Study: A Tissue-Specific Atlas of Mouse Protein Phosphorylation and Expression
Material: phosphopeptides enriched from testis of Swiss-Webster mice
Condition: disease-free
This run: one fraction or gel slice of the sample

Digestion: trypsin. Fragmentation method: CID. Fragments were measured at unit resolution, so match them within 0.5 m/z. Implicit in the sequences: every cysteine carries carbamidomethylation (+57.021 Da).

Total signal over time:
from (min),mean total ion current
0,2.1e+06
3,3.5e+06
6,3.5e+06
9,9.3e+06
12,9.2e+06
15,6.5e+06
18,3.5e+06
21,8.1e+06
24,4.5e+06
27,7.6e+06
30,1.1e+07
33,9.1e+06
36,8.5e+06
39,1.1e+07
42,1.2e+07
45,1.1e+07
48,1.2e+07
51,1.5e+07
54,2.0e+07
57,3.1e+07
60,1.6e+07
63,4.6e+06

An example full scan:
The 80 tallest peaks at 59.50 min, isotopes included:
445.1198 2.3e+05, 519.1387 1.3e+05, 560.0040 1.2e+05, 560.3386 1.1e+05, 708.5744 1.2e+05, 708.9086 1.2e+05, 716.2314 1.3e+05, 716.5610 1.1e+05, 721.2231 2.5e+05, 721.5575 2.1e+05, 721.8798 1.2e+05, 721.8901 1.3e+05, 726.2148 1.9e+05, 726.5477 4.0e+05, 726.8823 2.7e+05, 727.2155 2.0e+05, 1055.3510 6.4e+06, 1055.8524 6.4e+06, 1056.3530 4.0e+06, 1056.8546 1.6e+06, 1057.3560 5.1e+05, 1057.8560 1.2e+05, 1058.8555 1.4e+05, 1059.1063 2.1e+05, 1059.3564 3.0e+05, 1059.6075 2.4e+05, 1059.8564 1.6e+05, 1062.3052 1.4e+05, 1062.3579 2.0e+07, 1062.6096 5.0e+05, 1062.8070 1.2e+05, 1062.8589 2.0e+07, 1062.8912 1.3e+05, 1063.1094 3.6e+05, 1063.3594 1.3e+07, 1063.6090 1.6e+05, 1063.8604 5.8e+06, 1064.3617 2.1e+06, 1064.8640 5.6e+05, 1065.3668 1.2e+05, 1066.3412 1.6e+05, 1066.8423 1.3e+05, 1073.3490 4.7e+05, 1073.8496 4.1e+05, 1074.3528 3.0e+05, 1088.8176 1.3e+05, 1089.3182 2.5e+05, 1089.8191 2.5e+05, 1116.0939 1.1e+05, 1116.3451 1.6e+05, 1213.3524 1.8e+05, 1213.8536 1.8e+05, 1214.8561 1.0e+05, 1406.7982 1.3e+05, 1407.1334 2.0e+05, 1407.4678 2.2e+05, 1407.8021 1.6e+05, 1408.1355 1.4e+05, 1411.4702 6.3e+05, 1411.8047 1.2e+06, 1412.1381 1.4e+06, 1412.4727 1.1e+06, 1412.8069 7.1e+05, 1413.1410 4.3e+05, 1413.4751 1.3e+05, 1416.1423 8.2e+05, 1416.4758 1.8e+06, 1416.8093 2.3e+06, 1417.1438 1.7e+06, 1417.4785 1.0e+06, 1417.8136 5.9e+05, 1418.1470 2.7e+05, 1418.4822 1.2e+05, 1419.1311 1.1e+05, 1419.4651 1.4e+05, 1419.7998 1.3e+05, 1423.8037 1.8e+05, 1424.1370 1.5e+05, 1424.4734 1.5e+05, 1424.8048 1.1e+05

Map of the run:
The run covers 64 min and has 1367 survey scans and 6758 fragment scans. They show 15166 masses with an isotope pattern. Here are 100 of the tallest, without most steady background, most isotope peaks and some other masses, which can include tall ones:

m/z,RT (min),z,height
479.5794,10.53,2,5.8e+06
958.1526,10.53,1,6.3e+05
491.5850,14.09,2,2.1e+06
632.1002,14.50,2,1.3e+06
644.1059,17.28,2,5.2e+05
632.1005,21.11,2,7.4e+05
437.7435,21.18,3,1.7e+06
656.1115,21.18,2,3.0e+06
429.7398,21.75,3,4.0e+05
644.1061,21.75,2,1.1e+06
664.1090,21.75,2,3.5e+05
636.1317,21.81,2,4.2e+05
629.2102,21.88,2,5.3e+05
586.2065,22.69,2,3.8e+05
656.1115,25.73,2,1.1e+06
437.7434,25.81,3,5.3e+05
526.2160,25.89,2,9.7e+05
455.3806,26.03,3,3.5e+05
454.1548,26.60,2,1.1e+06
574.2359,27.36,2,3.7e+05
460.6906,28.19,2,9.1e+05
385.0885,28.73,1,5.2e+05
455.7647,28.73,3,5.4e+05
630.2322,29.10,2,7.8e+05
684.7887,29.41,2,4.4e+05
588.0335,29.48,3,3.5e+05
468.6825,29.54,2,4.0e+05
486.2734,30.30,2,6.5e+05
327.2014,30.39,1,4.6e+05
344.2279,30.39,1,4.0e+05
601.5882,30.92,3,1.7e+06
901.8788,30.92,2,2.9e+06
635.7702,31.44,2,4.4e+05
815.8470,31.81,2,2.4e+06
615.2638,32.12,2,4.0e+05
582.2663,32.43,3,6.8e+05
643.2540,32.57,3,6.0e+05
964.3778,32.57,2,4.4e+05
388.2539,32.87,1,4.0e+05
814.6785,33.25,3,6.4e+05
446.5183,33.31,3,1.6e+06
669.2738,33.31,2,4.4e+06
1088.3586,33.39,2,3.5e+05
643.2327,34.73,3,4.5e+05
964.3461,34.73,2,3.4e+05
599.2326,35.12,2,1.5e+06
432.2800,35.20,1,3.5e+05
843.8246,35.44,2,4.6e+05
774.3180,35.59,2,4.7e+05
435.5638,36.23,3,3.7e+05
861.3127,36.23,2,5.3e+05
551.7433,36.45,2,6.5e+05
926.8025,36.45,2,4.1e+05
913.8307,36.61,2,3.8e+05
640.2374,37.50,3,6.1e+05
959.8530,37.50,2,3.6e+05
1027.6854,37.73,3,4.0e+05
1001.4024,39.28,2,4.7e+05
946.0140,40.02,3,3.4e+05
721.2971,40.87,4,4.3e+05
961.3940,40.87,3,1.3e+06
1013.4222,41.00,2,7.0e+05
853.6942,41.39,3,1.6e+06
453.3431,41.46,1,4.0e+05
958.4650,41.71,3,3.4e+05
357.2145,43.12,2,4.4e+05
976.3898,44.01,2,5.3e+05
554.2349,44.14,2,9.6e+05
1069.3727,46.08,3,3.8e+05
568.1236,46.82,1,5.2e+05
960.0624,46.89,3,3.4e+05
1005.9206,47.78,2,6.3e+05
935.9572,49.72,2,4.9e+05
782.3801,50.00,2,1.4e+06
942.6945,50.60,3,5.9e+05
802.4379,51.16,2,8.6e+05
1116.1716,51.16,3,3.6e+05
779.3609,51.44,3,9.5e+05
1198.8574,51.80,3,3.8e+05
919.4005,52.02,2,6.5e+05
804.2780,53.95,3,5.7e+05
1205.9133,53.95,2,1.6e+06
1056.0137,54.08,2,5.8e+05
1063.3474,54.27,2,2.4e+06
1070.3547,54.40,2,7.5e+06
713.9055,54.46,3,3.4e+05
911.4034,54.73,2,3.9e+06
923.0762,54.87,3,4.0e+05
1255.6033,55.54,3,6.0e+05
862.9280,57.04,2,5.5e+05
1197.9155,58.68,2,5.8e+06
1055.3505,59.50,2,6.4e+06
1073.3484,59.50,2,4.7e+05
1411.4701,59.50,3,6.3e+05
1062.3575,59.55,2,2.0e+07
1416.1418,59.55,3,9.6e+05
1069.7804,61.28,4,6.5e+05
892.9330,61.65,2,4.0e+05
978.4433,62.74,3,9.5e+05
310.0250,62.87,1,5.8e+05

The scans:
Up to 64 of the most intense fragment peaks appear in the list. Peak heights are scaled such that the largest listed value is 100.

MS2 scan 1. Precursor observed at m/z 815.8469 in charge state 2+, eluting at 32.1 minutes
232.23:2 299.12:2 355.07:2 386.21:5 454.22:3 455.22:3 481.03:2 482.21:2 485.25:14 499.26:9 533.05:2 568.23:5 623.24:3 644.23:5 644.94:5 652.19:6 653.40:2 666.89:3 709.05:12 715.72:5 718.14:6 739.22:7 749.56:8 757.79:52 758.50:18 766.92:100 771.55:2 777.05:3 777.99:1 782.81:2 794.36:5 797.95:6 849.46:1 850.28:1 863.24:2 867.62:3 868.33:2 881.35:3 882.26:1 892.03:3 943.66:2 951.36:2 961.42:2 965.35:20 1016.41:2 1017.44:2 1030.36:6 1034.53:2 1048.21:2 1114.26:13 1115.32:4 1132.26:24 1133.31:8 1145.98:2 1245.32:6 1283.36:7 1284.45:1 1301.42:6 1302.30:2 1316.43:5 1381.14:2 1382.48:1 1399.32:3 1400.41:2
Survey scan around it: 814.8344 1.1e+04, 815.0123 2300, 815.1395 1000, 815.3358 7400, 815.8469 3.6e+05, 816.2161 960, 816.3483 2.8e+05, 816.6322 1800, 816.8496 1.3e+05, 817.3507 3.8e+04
ID: VTNAIS[Phospho]PESS[Phospho]PGVGR (very high)
Protein: Pericentriolar material 1 protein (Pcm1, Q9R0L6)
Peak identities:
485.25  y5
652.19  y6
739.22  y7
868.33  y8
965.35  y9
1132.26  y10
1245.32  y11
623.24  y11²⁺
1316.43  y12
715.72  y13²⁺
386.21  b4
499.26  b5
1114.26  y10-H2O
666.89  y13-H3PO4²⁺
757.79  y14-H2O²⁺
482.21  b5-NH3
568.23  b6-H3PO4
794.36  b8-H3PO4
881.35  b9-H3PO4
1048.21  b10-H3PO4
1283.36  b12-NH3
1301.42  b13-H3PO4
1382.48  b13-NH3
951.36  a9
766.92  p-H3PO4²⁺
882.26  b9-H3PO4+i
1133.31  y10+i
1284.45  b12-NH3+i
1302.30  b13-H3PO4+i

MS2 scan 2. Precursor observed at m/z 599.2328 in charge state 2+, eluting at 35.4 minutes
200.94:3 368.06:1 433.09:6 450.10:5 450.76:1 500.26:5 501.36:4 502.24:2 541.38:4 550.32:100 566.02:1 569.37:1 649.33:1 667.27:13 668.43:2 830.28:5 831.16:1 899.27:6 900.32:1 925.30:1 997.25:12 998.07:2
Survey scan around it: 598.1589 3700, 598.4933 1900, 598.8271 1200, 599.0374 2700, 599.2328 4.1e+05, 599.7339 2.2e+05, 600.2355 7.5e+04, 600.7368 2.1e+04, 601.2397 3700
ID: SLS[Phospho]YS[Phospho]PVER (high)
Protein: Serine/arginine repetitive matrix protein 2 (Srrm2, Q8BTI8)
Peak identities:
500.26  y4
667.27  y5
830.28  y6
997.25  y7
200.94  b2
368.06  b3
569.37  y5-H3PO4
899.27  y7-H3PO4
450.10  y7-H3PO4²⁺
433.09  b4-H3PO4
925.30  b8-H3PO4
550.32  p-H3PO4²⁺
668.43  y5+i
831.16  y6+i
900.32  y7-H3PO4+i
998.07  y7+i

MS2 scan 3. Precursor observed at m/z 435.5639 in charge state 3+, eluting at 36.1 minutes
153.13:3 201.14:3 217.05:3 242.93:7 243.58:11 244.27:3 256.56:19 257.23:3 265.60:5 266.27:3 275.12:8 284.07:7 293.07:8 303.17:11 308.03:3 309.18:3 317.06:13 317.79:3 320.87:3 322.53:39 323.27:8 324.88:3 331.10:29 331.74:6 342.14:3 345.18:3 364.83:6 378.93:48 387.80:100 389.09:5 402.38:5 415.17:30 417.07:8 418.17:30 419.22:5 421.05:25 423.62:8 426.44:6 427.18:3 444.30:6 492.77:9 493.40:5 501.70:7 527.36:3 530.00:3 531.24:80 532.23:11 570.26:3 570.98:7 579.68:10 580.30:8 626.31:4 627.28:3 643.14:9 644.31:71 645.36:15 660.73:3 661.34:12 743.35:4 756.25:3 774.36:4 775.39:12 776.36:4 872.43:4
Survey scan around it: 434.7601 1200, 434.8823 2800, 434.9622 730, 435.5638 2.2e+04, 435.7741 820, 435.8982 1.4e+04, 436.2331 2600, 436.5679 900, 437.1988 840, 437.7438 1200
ID: HHGTPMLLDGVK (very high)
Protein: Adipose-secreted signaling protein (Adissp, Q9D1K7)
Peak identities:
303.17  y3
418.17  y4
531.24  y5
644.31  y6
322.53  y6²⁺
775.39  y7
872.43  y8
275.12  b2
661.34  b6
331.10  b6²⁺
774.36  b7
387.80  b7²⁺
444.30  b8²⁺
501.70  b9²⁺
579.68  b11²⁺
415.17  b4-H2O
643.14  b6-H2O
492.77  b9-H2O²⁺
419.22  y4+i
532.23  y5+i
645.36  y6+i
776.36  y7+i

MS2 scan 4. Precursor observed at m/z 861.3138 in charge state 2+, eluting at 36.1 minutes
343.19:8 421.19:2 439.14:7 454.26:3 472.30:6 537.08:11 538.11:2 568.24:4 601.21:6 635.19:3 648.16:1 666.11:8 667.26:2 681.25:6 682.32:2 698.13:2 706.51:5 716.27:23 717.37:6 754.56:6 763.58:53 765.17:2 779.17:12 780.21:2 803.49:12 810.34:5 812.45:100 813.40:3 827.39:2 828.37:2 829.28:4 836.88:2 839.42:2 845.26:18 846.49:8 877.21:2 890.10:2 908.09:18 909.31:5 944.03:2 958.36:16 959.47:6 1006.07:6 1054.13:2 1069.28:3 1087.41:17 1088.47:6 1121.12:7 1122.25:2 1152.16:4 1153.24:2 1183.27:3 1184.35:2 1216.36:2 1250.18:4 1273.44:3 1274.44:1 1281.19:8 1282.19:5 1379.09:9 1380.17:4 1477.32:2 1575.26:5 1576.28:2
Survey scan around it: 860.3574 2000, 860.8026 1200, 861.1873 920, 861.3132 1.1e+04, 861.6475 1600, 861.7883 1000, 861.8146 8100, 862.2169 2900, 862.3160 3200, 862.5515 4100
ID: GGS[Phospho]S[Phospho]GEELEDEEPVK (very high)
Protein: Hepatoma-derived growth factor-related protein 2 (Hdgfl2, Q3UMU9)
Peak identities:
343.19  y3
472.30  y4
601.21  y5
716.27  y6
845.26  y7
958.36  y8
1087.41  y9
1216.36  y10
1273.44  y11
877.21  b8
1006.07  b9
1121.12  b10
1250.18  b11
1379.09  b12
1575.26  b14
454.26  y4-H2O
537.08  b6-H3PO4
666.11  b7-H3PO4
779.17  b8-H3PO4
908.09  b9-H3PO4
1152.16  b11-H3PO4
1281.19  b12-H3PO4
1477.32  b14-H3PO4
812.45  p-H3PO4²⁺
538.11  b6-H3PO4+i
667.26  b7-H3PO4+i
717.37  y6+i
780.21  b8-H3PO4+i
959.47  y8+i
1088.47  y9+i
1122.25  b10+i
1153.24  b11-H3PO4+i
1274.44  y11+i
1282.19  b12-H3PO4+i
1380.17  b12+i
1576.28  b14+i

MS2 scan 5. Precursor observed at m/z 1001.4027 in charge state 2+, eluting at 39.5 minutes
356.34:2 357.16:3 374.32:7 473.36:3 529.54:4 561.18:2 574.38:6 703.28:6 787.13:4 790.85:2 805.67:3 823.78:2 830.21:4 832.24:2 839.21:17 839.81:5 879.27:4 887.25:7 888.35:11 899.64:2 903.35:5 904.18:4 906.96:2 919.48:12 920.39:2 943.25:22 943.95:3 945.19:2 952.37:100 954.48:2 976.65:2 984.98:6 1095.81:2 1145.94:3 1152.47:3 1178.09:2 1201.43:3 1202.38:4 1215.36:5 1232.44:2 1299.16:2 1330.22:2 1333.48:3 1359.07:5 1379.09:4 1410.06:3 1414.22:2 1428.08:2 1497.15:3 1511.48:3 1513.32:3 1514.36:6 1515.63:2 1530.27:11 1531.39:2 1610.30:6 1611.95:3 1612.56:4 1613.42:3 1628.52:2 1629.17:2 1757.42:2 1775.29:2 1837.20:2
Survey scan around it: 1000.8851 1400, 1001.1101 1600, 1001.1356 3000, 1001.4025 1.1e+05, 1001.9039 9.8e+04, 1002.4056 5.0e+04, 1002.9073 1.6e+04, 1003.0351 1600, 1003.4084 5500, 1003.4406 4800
ID: IIYDS[Phospho]DS[Phospho]ESEETVQVK (high) or IIY[Phospho]DSDS[Phospho]ESEETVQVK (very low)
Protein: Replication factor C subunit 1 (Rfc1, P35601)
Peak identities (first sequence):
374.32  y3
473.36  y4
703.28  y6
919.48  y8
1612.56  y13
888.35  y14²⁺
787.13  b6
954.48  b7
1628.52  b13
357.16  y3-NH3
1232.44  y11-H3PO4
839.21  y14-H3PO4²⁺
1152.47  b9-H2O
1201.43  b10-H3PO4
1511.48  b12-H2O
952.37  p-H3PO4²⁺
920.39  y8+i
1613.42  y13+i

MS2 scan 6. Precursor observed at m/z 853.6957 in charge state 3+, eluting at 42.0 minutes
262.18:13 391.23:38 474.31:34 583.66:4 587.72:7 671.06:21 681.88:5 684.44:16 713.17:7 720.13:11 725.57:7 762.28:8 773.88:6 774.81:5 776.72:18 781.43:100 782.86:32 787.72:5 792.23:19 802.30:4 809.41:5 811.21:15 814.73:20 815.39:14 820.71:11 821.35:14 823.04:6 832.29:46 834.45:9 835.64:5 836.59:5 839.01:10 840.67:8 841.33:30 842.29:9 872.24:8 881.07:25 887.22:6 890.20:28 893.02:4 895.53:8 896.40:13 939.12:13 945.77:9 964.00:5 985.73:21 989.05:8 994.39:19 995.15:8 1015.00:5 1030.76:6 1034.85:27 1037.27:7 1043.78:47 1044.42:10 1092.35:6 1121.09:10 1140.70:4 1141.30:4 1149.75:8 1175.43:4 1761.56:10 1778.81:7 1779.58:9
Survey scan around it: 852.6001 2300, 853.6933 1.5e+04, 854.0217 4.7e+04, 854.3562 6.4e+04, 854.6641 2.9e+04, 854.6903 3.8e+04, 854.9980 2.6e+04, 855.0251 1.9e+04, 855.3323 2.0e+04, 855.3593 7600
ID: S[Phospho]RS[Phospho]PT[Phospho]PPSAAGLGSNSAPPIPDSR (very low) or SRS[Phospho]PT[Phospho]PPS[Phospho]AAGLGSNSAPPIPDSR (very low) or S[Phospho]RS[Phospho]PTPPS[Phospho]AAGLGSNSAPPIPDSR (very low)
Protein: Calcium homeostasis endoplasmic reticulum protein (Cherp, Q8CGZ0), if the peptide is right
Peak identities (first sequence):
262.18  y2
474.31  y4
781.43  y7
391.23  y7²⁺
720.13  y15²⁺
896.40  y19²⁺
681.88  b12²⁺
811.21  b15²⁺
1778.81  b17
890.20  b17²⁺
1043.78  b20²⁺
1092.35  b21²⁺
1149.75  b22²⁺
834.45  y8-H2O
792.23  y23-H2O³⁺
671.06  b5-H3PO4
1175.43  b10-NH3
762.28  b15-H3PO4²⁺
841.33  b17-H3PO4²⁺
881.07  b17-H2O²⁺
994.39  b20-H3PO4²⁺
684.44  y6 or y14²⁺
821.35  p-H3PO4³⁺
835.64  y8-H2O+i

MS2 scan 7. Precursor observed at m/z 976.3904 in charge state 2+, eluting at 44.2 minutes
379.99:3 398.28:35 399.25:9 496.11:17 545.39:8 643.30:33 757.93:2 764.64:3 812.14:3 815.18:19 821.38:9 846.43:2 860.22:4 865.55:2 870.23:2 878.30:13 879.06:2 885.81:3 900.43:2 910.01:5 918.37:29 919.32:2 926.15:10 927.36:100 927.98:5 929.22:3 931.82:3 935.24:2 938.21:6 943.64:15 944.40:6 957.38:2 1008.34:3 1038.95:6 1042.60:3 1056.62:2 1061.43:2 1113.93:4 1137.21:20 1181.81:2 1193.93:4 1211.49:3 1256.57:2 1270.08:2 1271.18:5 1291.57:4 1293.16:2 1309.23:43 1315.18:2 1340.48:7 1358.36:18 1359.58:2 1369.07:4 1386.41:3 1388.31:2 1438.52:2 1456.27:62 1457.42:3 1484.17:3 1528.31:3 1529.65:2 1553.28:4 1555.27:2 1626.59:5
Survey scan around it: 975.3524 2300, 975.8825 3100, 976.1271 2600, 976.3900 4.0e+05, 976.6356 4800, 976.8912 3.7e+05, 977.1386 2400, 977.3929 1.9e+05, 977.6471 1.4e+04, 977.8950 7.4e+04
ID: VLLAADS[Phospho]EEEGDFPS[Phospho]GR (very high)
Protein: Mediator of DNA damage checkpoint protein 1 (Mdc1, Q5PSV9)
Peak identities:
496.11  y4
643.30  y5
815.18  y7
1626.59  y14
870.23  y15²⁺
1008.34  b9
1137.21  b10
1309.23  b12
1456.27  b13
398.28  y4-H3PO4
545.39  y5-H3PO4
846.43  y8-H3PO4
926.15  y8-H2O
1386.41  y12-H3PO4
1528.31  y14-H3PO4
821.38  y15-H3PO4²⁺
878.30  y16-H3PO4²⁺
1211.49  b12-H3PO4
1291.57  b12-H2O
1358.36  b13-H3PO4
1438.52  b13-H2O
927.36  p-H3PO4²⁺

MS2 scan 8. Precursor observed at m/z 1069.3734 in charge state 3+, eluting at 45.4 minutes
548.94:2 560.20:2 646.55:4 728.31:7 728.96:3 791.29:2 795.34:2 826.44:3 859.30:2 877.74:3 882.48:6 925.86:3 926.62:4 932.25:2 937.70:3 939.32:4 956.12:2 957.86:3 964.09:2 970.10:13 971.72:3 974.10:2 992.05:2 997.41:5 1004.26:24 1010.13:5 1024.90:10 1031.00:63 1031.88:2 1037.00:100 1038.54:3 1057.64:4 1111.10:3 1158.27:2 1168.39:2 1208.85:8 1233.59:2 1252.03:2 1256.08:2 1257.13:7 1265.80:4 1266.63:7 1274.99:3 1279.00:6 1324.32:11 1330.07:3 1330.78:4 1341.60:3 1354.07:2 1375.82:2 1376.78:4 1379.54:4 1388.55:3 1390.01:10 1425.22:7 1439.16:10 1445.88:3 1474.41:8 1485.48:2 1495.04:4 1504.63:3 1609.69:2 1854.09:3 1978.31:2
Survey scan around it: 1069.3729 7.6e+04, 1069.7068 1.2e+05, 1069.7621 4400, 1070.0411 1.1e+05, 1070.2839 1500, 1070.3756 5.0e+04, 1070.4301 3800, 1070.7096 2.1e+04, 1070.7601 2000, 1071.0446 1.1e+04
ID: VTETEDDS[Phospho]DS[Phospho]DS[Phospho]DDDEDDVHVTIGDIK (high)
Protein: Pre-mRNA 3'-end-processing factor FIP1 (Fip1l1, Q9D824)
Peak identities:
646.55  y6
882.48  y8
548.94  y10²⁺
1208.85  y20²⁺
1266.63  y21²⁺
1324.32  y22²⁺
1439.16  y24²⁺
560.20  b5
1474.41  b25²⁺
1274.99  y22-H3PO4²⁺
1390.01  y24-H3PO4²⁺
970.10  y25-H3PO4³⁺
859.30  b8-H3PO4
939.32  b8-H2O
1425.22  b25-H3PO4²⁺
1037.00  p-H3PO4³⁺

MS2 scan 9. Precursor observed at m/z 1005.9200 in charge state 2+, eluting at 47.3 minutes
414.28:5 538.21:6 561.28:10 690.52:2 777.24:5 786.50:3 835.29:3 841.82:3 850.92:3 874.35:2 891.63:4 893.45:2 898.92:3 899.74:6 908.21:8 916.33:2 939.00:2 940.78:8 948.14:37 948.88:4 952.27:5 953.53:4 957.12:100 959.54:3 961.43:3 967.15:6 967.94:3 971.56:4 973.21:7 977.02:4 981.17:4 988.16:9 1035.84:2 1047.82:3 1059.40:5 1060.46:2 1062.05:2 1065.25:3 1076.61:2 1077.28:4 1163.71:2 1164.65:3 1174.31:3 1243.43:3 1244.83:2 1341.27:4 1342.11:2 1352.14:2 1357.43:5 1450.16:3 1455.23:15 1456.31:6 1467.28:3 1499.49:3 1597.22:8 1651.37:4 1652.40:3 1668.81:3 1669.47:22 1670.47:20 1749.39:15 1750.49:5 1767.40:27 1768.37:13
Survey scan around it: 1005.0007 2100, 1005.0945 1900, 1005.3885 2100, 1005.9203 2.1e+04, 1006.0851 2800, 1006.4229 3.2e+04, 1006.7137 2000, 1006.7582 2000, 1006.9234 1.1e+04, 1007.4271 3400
ID: IVETINS[Phospho]DS[Phospho]DSEFGIPK (moderate) or IVETINS[Phospho]DSDS[Phospho]EFGIPK (very low) or IVET[Phospho]INSDS[Phospho]DSEFGIPK (very low)
Protein: DNA topoisomerase 2-beta (Top2b, Q64511)
Peak identities (first sequence):
414.28  y4
561.28  y5
777.24  y7
1059.40  y9
1174.31  y10
1341.27  y11
1455.23  y12
899.74  y15²⁺
952.27  b8
1450.16  b12
1597.22  b13
1767.40  b15
874.35  y8-H2O
961.43  y9-H3PO4
1243.43  y11-H3PO4
1357.43  y12-H3PO4
1651.37  y14-H2O
850.92  y15-H3PO4²⁺
538.21  b5-H2O
1499.49  b13-H3PO4
1749.39  b15-H2O
1669.47  y14 or b15-H3PO4
957.12  p-H3PO4²⁺
1060.46  y9+i
1342.11  y11+i
1456.31  y12+i
1768.37  b15+i

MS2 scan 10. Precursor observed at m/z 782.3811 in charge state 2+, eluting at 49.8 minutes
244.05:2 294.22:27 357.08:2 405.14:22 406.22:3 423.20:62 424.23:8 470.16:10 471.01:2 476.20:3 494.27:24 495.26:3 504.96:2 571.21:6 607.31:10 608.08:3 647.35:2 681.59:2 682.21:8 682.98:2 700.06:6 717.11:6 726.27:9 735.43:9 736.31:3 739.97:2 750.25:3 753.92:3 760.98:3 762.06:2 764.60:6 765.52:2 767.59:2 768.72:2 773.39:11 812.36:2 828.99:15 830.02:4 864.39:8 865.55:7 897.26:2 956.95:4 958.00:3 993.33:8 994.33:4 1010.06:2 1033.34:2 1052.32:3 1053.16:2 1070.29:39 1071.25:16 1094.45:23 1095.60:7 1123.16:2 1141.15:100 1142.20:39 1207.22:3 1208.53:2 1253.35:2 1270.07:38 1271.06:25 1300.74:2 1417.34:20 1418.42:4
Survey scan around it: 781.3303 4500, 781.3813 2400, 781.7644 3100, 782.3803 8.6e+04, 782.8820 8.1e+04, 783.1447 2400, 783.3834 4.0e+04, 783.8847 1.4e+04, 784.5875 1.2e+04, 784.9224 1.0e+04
ID: [Acetyl]-ADQLTEEQIAEFK (very high)
Protein: Calmodulin-1 (Calm1, P0DP26) (or a close relative)
Peak identities:
294.22  y2
423.20  y3
494.27  y4
607.31  y5
735.43  y6
864.39  y7
993.33  y8
1094.45  y9
726.27  y12²⁺
357.08  b3
470.16  b4
571.21  b5
700.06  b6
1070.29  b9
1141.15  b10
1417.34  b12
405.14  y3-H2O
476.20  y4-H2O
682.21  b6-H2O
1052.32  b9-H2O
773.39  p-H2O²⁺
424.23  y3+i
471.01  b4+i
495.26  y4+i
736.31  y6+i
994.33  y8+i
1053.16  b9-H2O+i
1071.25  b9+i
1095.60  y9+i
1142.20  b10+i
1418.42  b12+i

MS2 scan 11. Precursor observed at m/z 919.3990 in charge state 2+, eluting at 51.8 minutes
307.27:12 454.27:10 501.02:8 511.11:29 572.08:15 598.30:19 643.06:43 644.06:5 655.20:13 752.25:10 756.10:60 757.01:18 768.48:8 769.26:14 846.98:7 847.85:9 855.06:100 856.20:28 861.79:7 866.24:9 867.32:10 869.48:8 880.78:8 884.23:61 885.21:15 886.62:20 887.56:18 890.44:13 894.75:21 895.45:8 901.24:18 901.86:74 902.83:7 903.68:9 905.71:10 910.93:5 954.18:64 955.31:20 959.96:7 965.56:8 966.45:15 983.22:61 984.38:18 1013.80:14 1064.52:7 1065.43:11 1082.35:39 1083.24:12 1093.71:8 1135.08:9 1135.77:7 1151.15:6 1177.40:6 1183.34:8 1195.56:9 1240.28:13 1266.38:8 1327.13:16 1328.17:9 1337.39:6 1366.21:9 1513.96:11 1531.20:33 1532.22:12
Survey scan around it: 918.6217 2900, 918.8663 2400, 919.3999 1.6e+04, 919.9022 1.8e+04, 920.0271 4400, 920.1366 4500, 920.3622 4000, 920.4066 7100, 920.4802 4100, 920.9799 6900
ID: [Acetyl]-DDDIAALVVDNGSGM[Oxidation]CK (very high)
Protein: Actin, cytoplasmic 1 (Actb, P60710)
Peak identities:
454.27  y3
511.11  y4
655.20  y6
769.26  y7
884.23  y8
983.22  y9
1082.35  y10
1195.56  y11
1266.38  y12
1337.39  y13
501.02  b4
572.08  b5
643.06  b6
756.10  b7
855.06  b8
954.18  b9
1183.34  b11
1240.28  b12
1531.20  b15
866.24  y8-H2O
1064.52  y10-H2O
1177.40  y11-H2O
598.30  y11²⁺ or y5
644.06  b6+i
757.01  b7+i
856.20  b8+i
885.21  y8+i
955.31  b9+i
984.38  y9+i
1083.24  y10+i
1532.22  b15+i

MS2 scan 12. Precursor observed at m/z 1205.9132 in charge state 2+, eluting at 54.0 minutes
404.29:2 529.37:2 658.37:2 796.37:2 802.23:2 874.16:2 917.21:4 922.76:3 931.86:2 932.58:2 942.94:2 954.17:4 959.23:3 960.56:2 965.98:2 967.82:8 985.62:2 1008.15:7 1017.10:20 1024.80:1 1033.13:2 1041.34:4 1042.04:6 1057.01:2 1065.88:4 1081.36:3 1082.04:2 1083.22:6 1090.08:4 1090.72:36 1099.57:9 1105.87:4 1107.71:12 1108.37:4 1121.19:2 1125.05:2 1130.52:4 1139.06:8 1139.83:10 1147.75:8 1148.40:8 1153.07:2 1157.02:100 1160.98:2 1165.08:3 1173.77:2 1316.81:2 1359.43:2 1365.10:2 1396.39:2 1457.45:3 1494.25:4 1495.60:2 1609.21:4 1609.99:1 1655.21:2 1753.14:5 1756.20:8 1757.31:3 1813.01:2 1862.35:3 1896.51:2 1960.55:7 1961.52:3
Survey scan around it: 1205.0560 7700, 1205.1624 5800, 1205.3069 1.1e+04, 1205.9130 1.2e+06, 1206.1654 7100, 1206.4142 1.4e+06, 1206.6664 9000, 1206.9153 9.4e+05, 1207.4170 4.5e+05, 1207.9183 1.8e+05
ID: AEAKEES[Phospho]EES[Phospho]DEDM[Oxidation]GFGLFD (very high)
Protein: Large ribosomal subunit protein uL10 (Rplp0, P14869)
Peak identities:
802.23  y7
917.21  y8
1457.45  y12
1105.87  y18²⁺
658.37  b6
954.17  b8
1083.22  b9
1494.25  b12
1609.21  b13
1756.20  b14
1960.55  b16
1139.83  b19²⁺
1359.43  y12-H3PO4
1396.39  b12-H3PO4
1862.35  b16-H3PO4
1017.10  b18-H3PO4²⁺
1090.72  b19-H3PO4²⁺
1157.02  p-H3PO4²⁺
1757.31  b14+i
1961.52  b16+i

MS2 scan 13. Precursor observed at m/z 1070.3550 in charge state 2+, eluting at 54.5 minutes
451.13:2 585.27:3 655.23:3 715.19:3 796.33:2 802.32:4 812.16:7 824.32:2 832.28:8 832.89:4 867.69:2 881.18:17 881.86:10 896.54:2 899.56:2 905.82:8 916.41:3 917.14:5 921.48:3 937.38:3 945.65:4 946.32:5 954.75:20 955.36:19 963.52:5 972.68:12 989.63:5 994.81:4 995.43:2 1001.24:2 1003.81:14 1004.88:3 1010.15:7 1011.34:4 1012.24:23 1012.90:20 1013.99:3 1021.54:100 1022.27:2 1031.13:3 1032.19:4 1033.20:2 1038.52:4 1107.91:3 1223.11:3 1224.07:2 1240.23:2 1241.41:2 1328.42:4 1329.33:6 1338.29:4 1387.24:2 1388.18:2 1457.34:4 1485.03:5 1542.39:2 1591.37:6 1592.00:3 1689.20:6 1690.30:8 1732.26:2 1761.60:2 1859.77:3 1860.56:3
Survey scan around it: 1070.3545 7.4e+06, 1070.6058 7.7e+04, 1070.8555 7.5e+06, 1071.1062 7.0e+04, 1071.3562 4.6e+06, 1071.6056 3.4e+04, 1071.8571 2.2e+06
ID: KEES[Phospho]EES[Phospho]EDDM[Oxidation]GFGLFD (very high)
Protein: Large ribosomal subunit protein P1 (Rplp1, P47955)
Peak identities:
451.13  y4
802.32  y7
917.14  y8
1032.19  y9
1328.42  y11
1457.34  y12
812.16  b6
1223.11  b9
1338.29  b10
1485.03  b11
1542.39  b12
1689.20  b13
1003.81  b16²⁺
585.27  b5-H3PO4
881.18  b7-H3PO4
1010.15  b8-H3PO4
1240.23  b10-H3PO4
1387.24  b11-H3PO4
1591.37  b13-H3PO4
1761.60  b15-H3PO4
954.75  b16-H3PO4²⁺
1021.54  p-H3PO4²⁺
1011.34  b8-H3PO4+i
1033.20  y9+i
1224.07  b9+i
1241.41  b10-H3PO4+i

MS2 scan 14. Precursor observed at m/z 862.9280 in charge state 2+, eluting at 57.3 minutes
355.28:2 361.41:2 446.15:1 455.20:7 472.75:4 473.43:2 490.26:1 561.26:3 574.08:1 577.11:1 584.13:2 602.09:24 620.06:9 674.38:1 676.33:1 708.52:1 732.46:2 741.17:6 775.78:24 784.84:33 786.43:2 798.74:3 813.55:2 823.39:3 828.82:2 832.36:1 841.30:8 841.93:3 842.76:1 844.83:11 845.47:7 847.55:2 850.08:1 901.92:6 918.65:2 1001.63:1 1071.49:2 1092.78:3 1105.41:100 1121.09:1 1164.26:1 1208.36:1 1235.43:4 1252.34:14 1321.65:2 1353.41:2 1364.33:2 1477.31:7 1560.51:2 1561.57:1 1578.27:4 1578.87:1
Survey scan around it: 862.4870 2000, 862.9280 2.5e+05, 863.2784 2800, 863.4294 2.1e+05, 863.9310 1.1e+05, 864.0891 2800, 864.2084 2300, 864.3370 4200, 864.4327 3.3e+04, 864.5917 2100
ID: [Carbamyl]-LSQTFPNADFAEITK (high)
Protein: Albumin (Alb, P07724)
Peak identities:
561.26  y5
823.39  y7
1105.41  y10
1252.34  y11
741.17  y13²⁺
784.84  y14²⁺
620.06  b5
1364.33  b12
1477.31  b13
775.78  y14-H2O²⁺
455.20  b4-H2O
602.09  b5-H2O

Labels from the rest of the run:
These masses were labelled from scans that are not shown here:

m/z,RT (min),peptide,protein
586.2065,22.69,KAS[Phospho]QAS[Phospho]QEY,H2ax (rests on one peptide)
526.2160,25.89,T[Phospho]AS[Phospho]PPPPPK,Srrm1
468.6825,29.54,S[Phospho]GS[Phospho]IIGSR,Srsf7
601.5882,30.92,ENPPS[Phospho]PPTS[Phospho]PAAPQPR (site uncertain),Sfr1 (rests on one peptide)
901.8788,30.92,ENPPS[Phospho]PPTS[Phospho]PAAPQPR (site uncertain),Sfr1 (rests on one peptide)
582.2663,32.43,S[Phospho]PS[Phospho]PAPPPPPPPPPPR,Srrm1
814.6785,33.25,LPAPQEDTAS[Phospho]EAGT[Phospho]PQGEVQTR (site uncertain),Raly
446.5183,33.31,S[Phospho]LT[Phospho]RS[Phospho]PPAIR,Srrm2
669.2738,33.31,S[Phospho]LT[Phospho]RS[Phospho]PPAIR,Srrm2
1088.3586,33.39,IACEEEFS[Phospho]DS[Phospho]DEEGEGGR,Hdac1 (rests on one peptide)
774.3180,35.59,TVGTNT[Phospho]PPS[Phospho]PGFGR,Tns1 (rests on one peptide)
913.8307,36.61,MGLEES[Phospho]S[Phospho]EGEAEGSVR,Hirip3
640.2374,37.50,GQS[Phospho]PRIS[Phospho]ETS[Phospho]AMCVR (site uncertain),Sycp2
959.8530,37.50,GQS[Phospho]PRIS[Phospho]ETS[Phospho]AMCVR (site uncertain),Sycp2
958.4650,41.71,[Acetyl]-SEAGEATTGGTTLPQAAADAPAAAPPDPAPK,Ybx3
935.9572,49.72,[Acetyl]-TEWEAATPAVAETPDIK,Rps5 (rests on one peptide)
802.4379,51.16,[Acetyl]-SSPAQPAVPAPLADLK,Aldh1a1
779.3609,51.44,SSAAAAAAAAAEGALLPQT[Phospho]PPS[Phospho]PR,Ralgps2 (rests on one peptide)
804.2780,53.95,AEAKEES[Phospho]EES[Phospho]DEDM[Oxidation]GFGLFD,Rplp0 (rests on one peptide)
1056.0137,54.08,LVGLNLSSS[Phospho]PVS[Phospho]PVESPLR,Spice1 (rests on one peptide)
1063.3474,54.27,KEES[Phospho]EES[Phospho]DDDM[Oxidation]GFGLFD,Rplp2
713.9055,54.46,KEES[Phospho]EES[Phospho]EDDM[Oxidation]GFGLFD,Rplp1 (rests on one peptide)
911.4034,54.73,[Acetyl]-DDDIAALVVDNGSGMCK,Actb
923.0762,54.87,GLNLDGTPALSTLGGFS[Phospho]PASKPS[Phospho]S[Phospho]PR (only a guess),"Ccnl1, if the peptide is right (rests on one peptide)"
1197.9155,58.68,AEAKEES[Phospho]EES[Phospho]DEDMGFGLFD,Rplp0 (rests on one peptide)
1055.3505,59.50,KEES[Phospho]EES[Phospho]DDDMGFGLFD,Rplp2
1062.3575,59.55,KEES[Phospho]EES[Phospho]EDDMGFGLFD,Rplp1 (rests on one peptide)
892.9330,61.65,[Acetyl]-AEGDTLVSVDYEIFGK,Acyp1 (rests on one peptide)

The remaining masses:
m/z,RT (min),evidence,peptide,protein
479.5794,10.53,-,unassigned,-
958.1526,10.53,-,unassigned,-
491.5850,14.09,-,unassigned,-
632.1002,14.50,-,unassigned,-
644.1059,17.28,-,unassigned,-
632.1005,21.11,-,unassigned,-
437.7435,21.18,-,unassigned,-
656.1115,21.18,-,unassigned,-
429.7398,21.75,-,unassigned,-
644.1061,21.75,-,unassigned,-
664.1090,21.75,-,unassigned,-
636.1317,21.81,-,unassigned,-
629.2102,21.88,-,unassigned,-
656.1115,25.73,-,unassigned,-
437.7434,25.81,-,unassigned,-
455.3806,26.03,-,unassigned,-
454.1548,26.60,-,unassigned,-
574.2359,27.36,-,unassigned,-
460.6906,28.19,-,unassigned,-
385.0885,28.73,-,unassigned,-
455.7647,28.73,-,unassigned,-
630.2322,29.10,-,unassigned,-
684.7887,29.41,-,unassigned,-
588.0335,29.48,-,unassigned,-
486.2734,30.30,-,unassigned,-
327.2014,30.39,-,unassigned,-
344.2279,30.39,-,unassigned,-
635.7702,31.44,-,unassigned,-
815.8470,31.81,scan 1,VTNAIS[Phospho]PESS[Phospho]PGVGR,Pcm1
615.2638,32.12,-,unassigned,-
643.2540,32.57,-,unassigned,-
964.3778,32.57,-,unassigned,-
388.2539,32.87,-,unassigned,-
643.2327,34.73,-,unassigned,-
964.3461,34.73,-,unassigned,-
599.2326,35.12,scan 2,SLS[Phospho]YS[Phospho]PVER,Srrm2
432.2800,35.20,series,"likely a PEG-type polymer or detergent, in a series with steps of C2H4O",-
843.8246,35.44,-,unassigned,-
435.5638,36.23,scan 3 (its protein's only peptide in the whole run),HHGTPMLLDGVK,Adissp (rests on one peptide)
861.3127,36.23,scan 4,GGS[Phospho]S[Phospho]GEELEDEEPVK,Hdgfl2
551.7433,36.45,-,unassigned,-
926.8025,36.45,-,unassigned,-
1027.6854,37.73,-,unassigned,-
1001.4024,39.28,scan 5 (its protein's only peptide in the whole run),IIYDS[Phospho]DS[Phospho]ESEETVQVK (site uncertain),Rfc1 (rests on one peptide)
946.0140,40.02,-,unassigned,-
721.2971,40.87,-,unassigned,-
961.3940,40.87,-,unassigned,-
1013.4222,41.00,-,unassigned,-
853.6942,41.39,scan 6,S[Phospho]RS[Phospho]PT[Phospho]PPSAAGLGSNSAPPIPDSR (only a guess),"Cherp, if the peptide is right"
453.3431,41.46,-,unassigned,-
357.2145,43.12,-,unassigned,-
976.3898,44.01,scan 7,VLLAADS[Phospho]EEEGDFPS[Phospho]GR,Mdc1
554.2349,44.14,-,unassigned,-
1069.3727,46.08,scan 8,VTETEDDS[Phospho]DS[Phospho]DS[Phospho]DDDEDDVHVTIGDIK,Fip1l1
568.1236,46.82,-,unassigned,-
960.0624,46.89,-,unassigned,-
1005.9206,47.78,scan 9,IVETINS[Phospho]DS[Phospho]DSEFGIPK (site uncertain),Top2b
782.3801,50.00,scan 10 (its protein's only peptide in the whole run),[Acetyl]-ADQLTEEQIAEFK,Calm1 (or a close relative) (rests on one peptide)
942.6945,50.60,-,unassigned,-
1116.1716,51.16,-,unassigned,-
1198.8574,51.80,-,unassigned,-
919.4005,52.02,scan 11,[Acetyl]-DDDIAALVVDNGSGM[Oxidation]CK,Actb
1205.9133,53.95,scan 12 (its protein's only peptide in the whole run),AEAKEES[Phospho]EES[Phospho]DEDM[Oxidation]GFGLFD,Rplp0 (rests on one peptide)
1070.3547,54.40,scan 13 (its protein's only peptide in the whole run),KEES[Phospho]EES[Phospho]EDDM[Oxidation]GFGLFD,Rplp1 (rests on one peptide)
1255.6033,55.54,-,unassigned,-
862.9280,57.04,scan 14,[Carbamyl]-LSQTFPNADFAEITK,Alb
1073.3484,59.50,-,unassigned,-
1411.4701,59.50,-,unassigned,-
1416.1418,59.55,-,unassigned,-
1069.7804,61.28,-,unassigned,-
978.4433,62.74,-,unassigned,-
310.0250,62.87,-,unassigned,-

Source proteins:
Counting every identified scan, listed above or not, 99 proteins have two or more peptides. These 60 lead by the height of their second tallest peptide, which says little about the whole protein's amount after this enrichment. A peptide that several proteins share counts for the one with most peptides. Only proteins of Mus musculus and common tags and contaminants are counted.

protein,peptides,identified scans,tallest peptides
"Serine/arginine repetitive matrix protein 2 (Srrm2, Q8BTI8)",11,22,4.4e+06 1.5e+06 1.2e+05
"Calcium homeostasis endoplasmic reticulum protein (Cherp, Q8CGZ0)",2,6,1.6e+06 1.3e+06
"Serine/arginine repetitive matrix protein 1 (Srrm1, Q52KI8)",7,38,9.7e+05 6.8e+05 2.9e+05
"Serine/arginine-rich splicing factor 7 (Srsf7, Q8BL97)",2,3,7.8e+05 4.0e+05
"Albumin (Alb, P07724)",7,11,5.5e+05 2.1e+05 1.4e+05
"Actin, cytoplasmic 1 (Actb, P60710)",6,15,3.9e+06 1.7e+05 3.3e+04
"Synaptonemal complex protein 2 (Sycp2, Q9CUU3)",5,10,6.1e+05 1.7e+05 1.4e+04
"Apoptotic chromatin condensation inducer in the nucleus (Acin1, Q9JIX8)",5,6,1.8e+05 1.7e+05 3.8e+04
"Splicing factor, arginine/serine-rich 19 (Scaf1, Q5U4C3)",6,7,2.8e+05 1.5e+05 5.2e+04
"Ott protein (Ott, Q62012)",3,4,1.6e+05 1.3e+05 5.5e+04
"Transcription intermediary factor 1-beta (Trim28, Q62318)",4,5,1.8e+05 1.2e+05 1.6e+04
"Cyclin-dependent kinase 12 (Cdk12, Q14AX6)",3,4,2.7e+05 1.2e+05 7.0e+04
"Pericentriolar material 1 protein (Pcm1, Q9R0L6)",4,9,2.4e+06 1.0e+05 3.9e+04
"Zinc finger CCCH domain-containing protein 18 (Zc3h18, Q0P678)",2,2,3.2e+05 1.0e+05
"Mediator of DNA damage checkpoint protein 1 (Mdc1, Q5PSV9)",4,7,5.3e+05 9.4e+04 3.5e+04
"Heterogeneous nuclear ribonucleoprotein K (Hnrnpk, P61979)",2,2,1.4e+05 8.6e+04
"Tubulin alpha-1A chain (Tuba1a, P68369) (or a close relative)",4,5,1.2e+05 7.8e+04 1.3e+04
"Protein IWS1 homolog (Iws1, Q8C1D8)",2,7,1.7e+05 7.6e+04
"Hepatoma-derived growth factor-related protein 2 (Hdgfl2, Q3UMU9)",2,2,5.3e+05 7.6e+04
"Protein SON (Son, Q9QX47)",3,4,2.5e+05 6.6e+04 6.0e+04
"Heat shock cognate 71 kDa protein (Hspa8, P63017)",4,6,7.4e+04 6.3e+04 5.6e+04
"Ras-related protein Rab-1A (Rab1a, P62821)",2,3,1.1e+05 6.2e+04
"Glucocorticoid-induced transcript 1 protein (Glcci1, Q8K3I9)",2,6,1.7e+05 6.1e+04
"Probable helicase senataxin (Setx, A2AKX3)",2,6,2.3e+05 6.1e+04
"Splicing factor 3B subunit 1 (Sf3b1, Q99NB9)",2,2,9.6e+04 6.0e+04
"Survival motor neuron protein (Smn1, P97801)",2,3,7.2e+04 5.8e+04
"ENTH domain containing 1 (Enthd1, E9Q1Z2)",2,2,1.1e+05 5.3e+04
"Aldehyde dehydrogenase 1A1 (Aldh1a1, P24549)",4,7,8.6e+05 5.2e+04 2.3e+04
"T-complex protein 1 subunit eta (Cct7, P80313)",2,4,5.5e+04 5.1e+04
"Histone-lysine N-methyltransferase 2B (Kmt2b, O08550)",2,4,1.0e+05 4.9e+04
"Inner centromere protein (Incenp, Q9WU62)",3,5,6.0e+04 4.7e+04 0
"DNA topoisomerase 2-alpha (Top2a, Q01320)",3,4,2.9e+05 4.6e+04 1.9e+04
"HIRA-interacting protein 3 (Hirip3, Q8BLH7)",3,7,3.8e+05 4.5e+04 1.7e+04
"Microtubule-associated protein RP/EB family member 1 (Mapre1, Q61166)",2,2,4.4e+04 4.2e+04
"Lipolysis-stimulated lipoprotein receptor (Lsr, Q99KG5)",3,4,2.2e+05 4.1e+04 2.4e+04
"Synaptopodin-2 (Synpo2, Q91YE8)",3,3,1.7e+05 4.1e+04 0
"Pre-mRNA 3'-end-processing factor FIP1 (Fip1l1, Q9D824)",4,9,3.8e+05 4.0e+04 3.6e+04
"3'-5' RNA helicase YTHDC2 (Ythdc2, B2RR83)",2,5,8.8e+04 4.0e+04
"Pyruvate kinase PKM (Pkm, P52480)",2,2,3.9e+04 3.8e+04
"eIF5-mimic protein 2 (Bzw1, Q9CQC6)",2,4,4.4e+04 3.6e+04
"G kinase-anchoring protein 1 (Gkap1, Q9JMB0)",2,4,4.5e+04 3.6e+04
"Plectin (Plec, Q9QXS1)",3,6,3.5e+04 3.5e+04 0
"Reticulophagy regulator 3 (Retreg3, Q9CQV4)",3,3,8.4e+04 3.5e+04 0
"L-lactate dehydrogenase C chain (Ldhc, P00342)",2,2,5.3e+04 3.4e+04
"AT-rich interactive domain-containing protein 1A (Arid1a, A2BH40)",2,4,4.5e+04 3.3e+04
"Tubulin alpha-3 chain (Tuba3a, P05214)",2,2,5.6e+04 3.3e+04
"Serine protease inhibitor A3K (Serpina3k, P07759)",3,3,5.9e+04 3.2e+04 2.7e+04
"Myosin-11 (Myh11, O08638)",2,6,2.3e+05 3.0e+04
"Heat shock-related 70 kDa protein 2 (Hspa2, P17156)",3,3,4.1e+04 2.8e+04 2.7e+04
"E3 ubiquitin-protein ligase Topors (Topors, Q80Z37)",2,3,5.9e+04 2.8e+04
"Actin, aortic smooth muscle (Acta2, P62737)",2,2,3.3e+04 2.6e+04
"Pre-mRNA cleavage complex 2 protein Pcf11 (Pcf11, G3X9Z4)",2,2,2.7e+05 2.5e+04
"DNA topoisomerase 2-beta (Top2b, Q64511)",2,6,6.3e+05 2.4e+04
"Non-structural maintenance of chromosomes element 4 (Nsmce4a, G3XA30)",2,3,8.2e+04 2.4e+04
"Heat shock 70 kDa protein 4L (Hspa4l, P48722)",2,2,5.5e+04 2.2e+04
"Large ribosomal subunit protein P2 (Rplp2, P99027)",2,24,6.4e+06 2.1e+04
"Heterogeneous nuclear ribonucleoprotein H (Hnrnph1, O35737)",2,3,1.4e+05 2.0e+04
"Nuclear autoantigenic sperm protein (Nasp, Q99MD9)",2,2,2.1e+04 2.0e+04
"Protein disulfide-isomerase A3 (Pdia3, P27773)",3,3,6.3e+04 1.8e+04 1.4e+04
"Microfibrillar-associated protein 1A (Mfap1a, C0HKD8)",2,7,5.3e+05 1.7e+04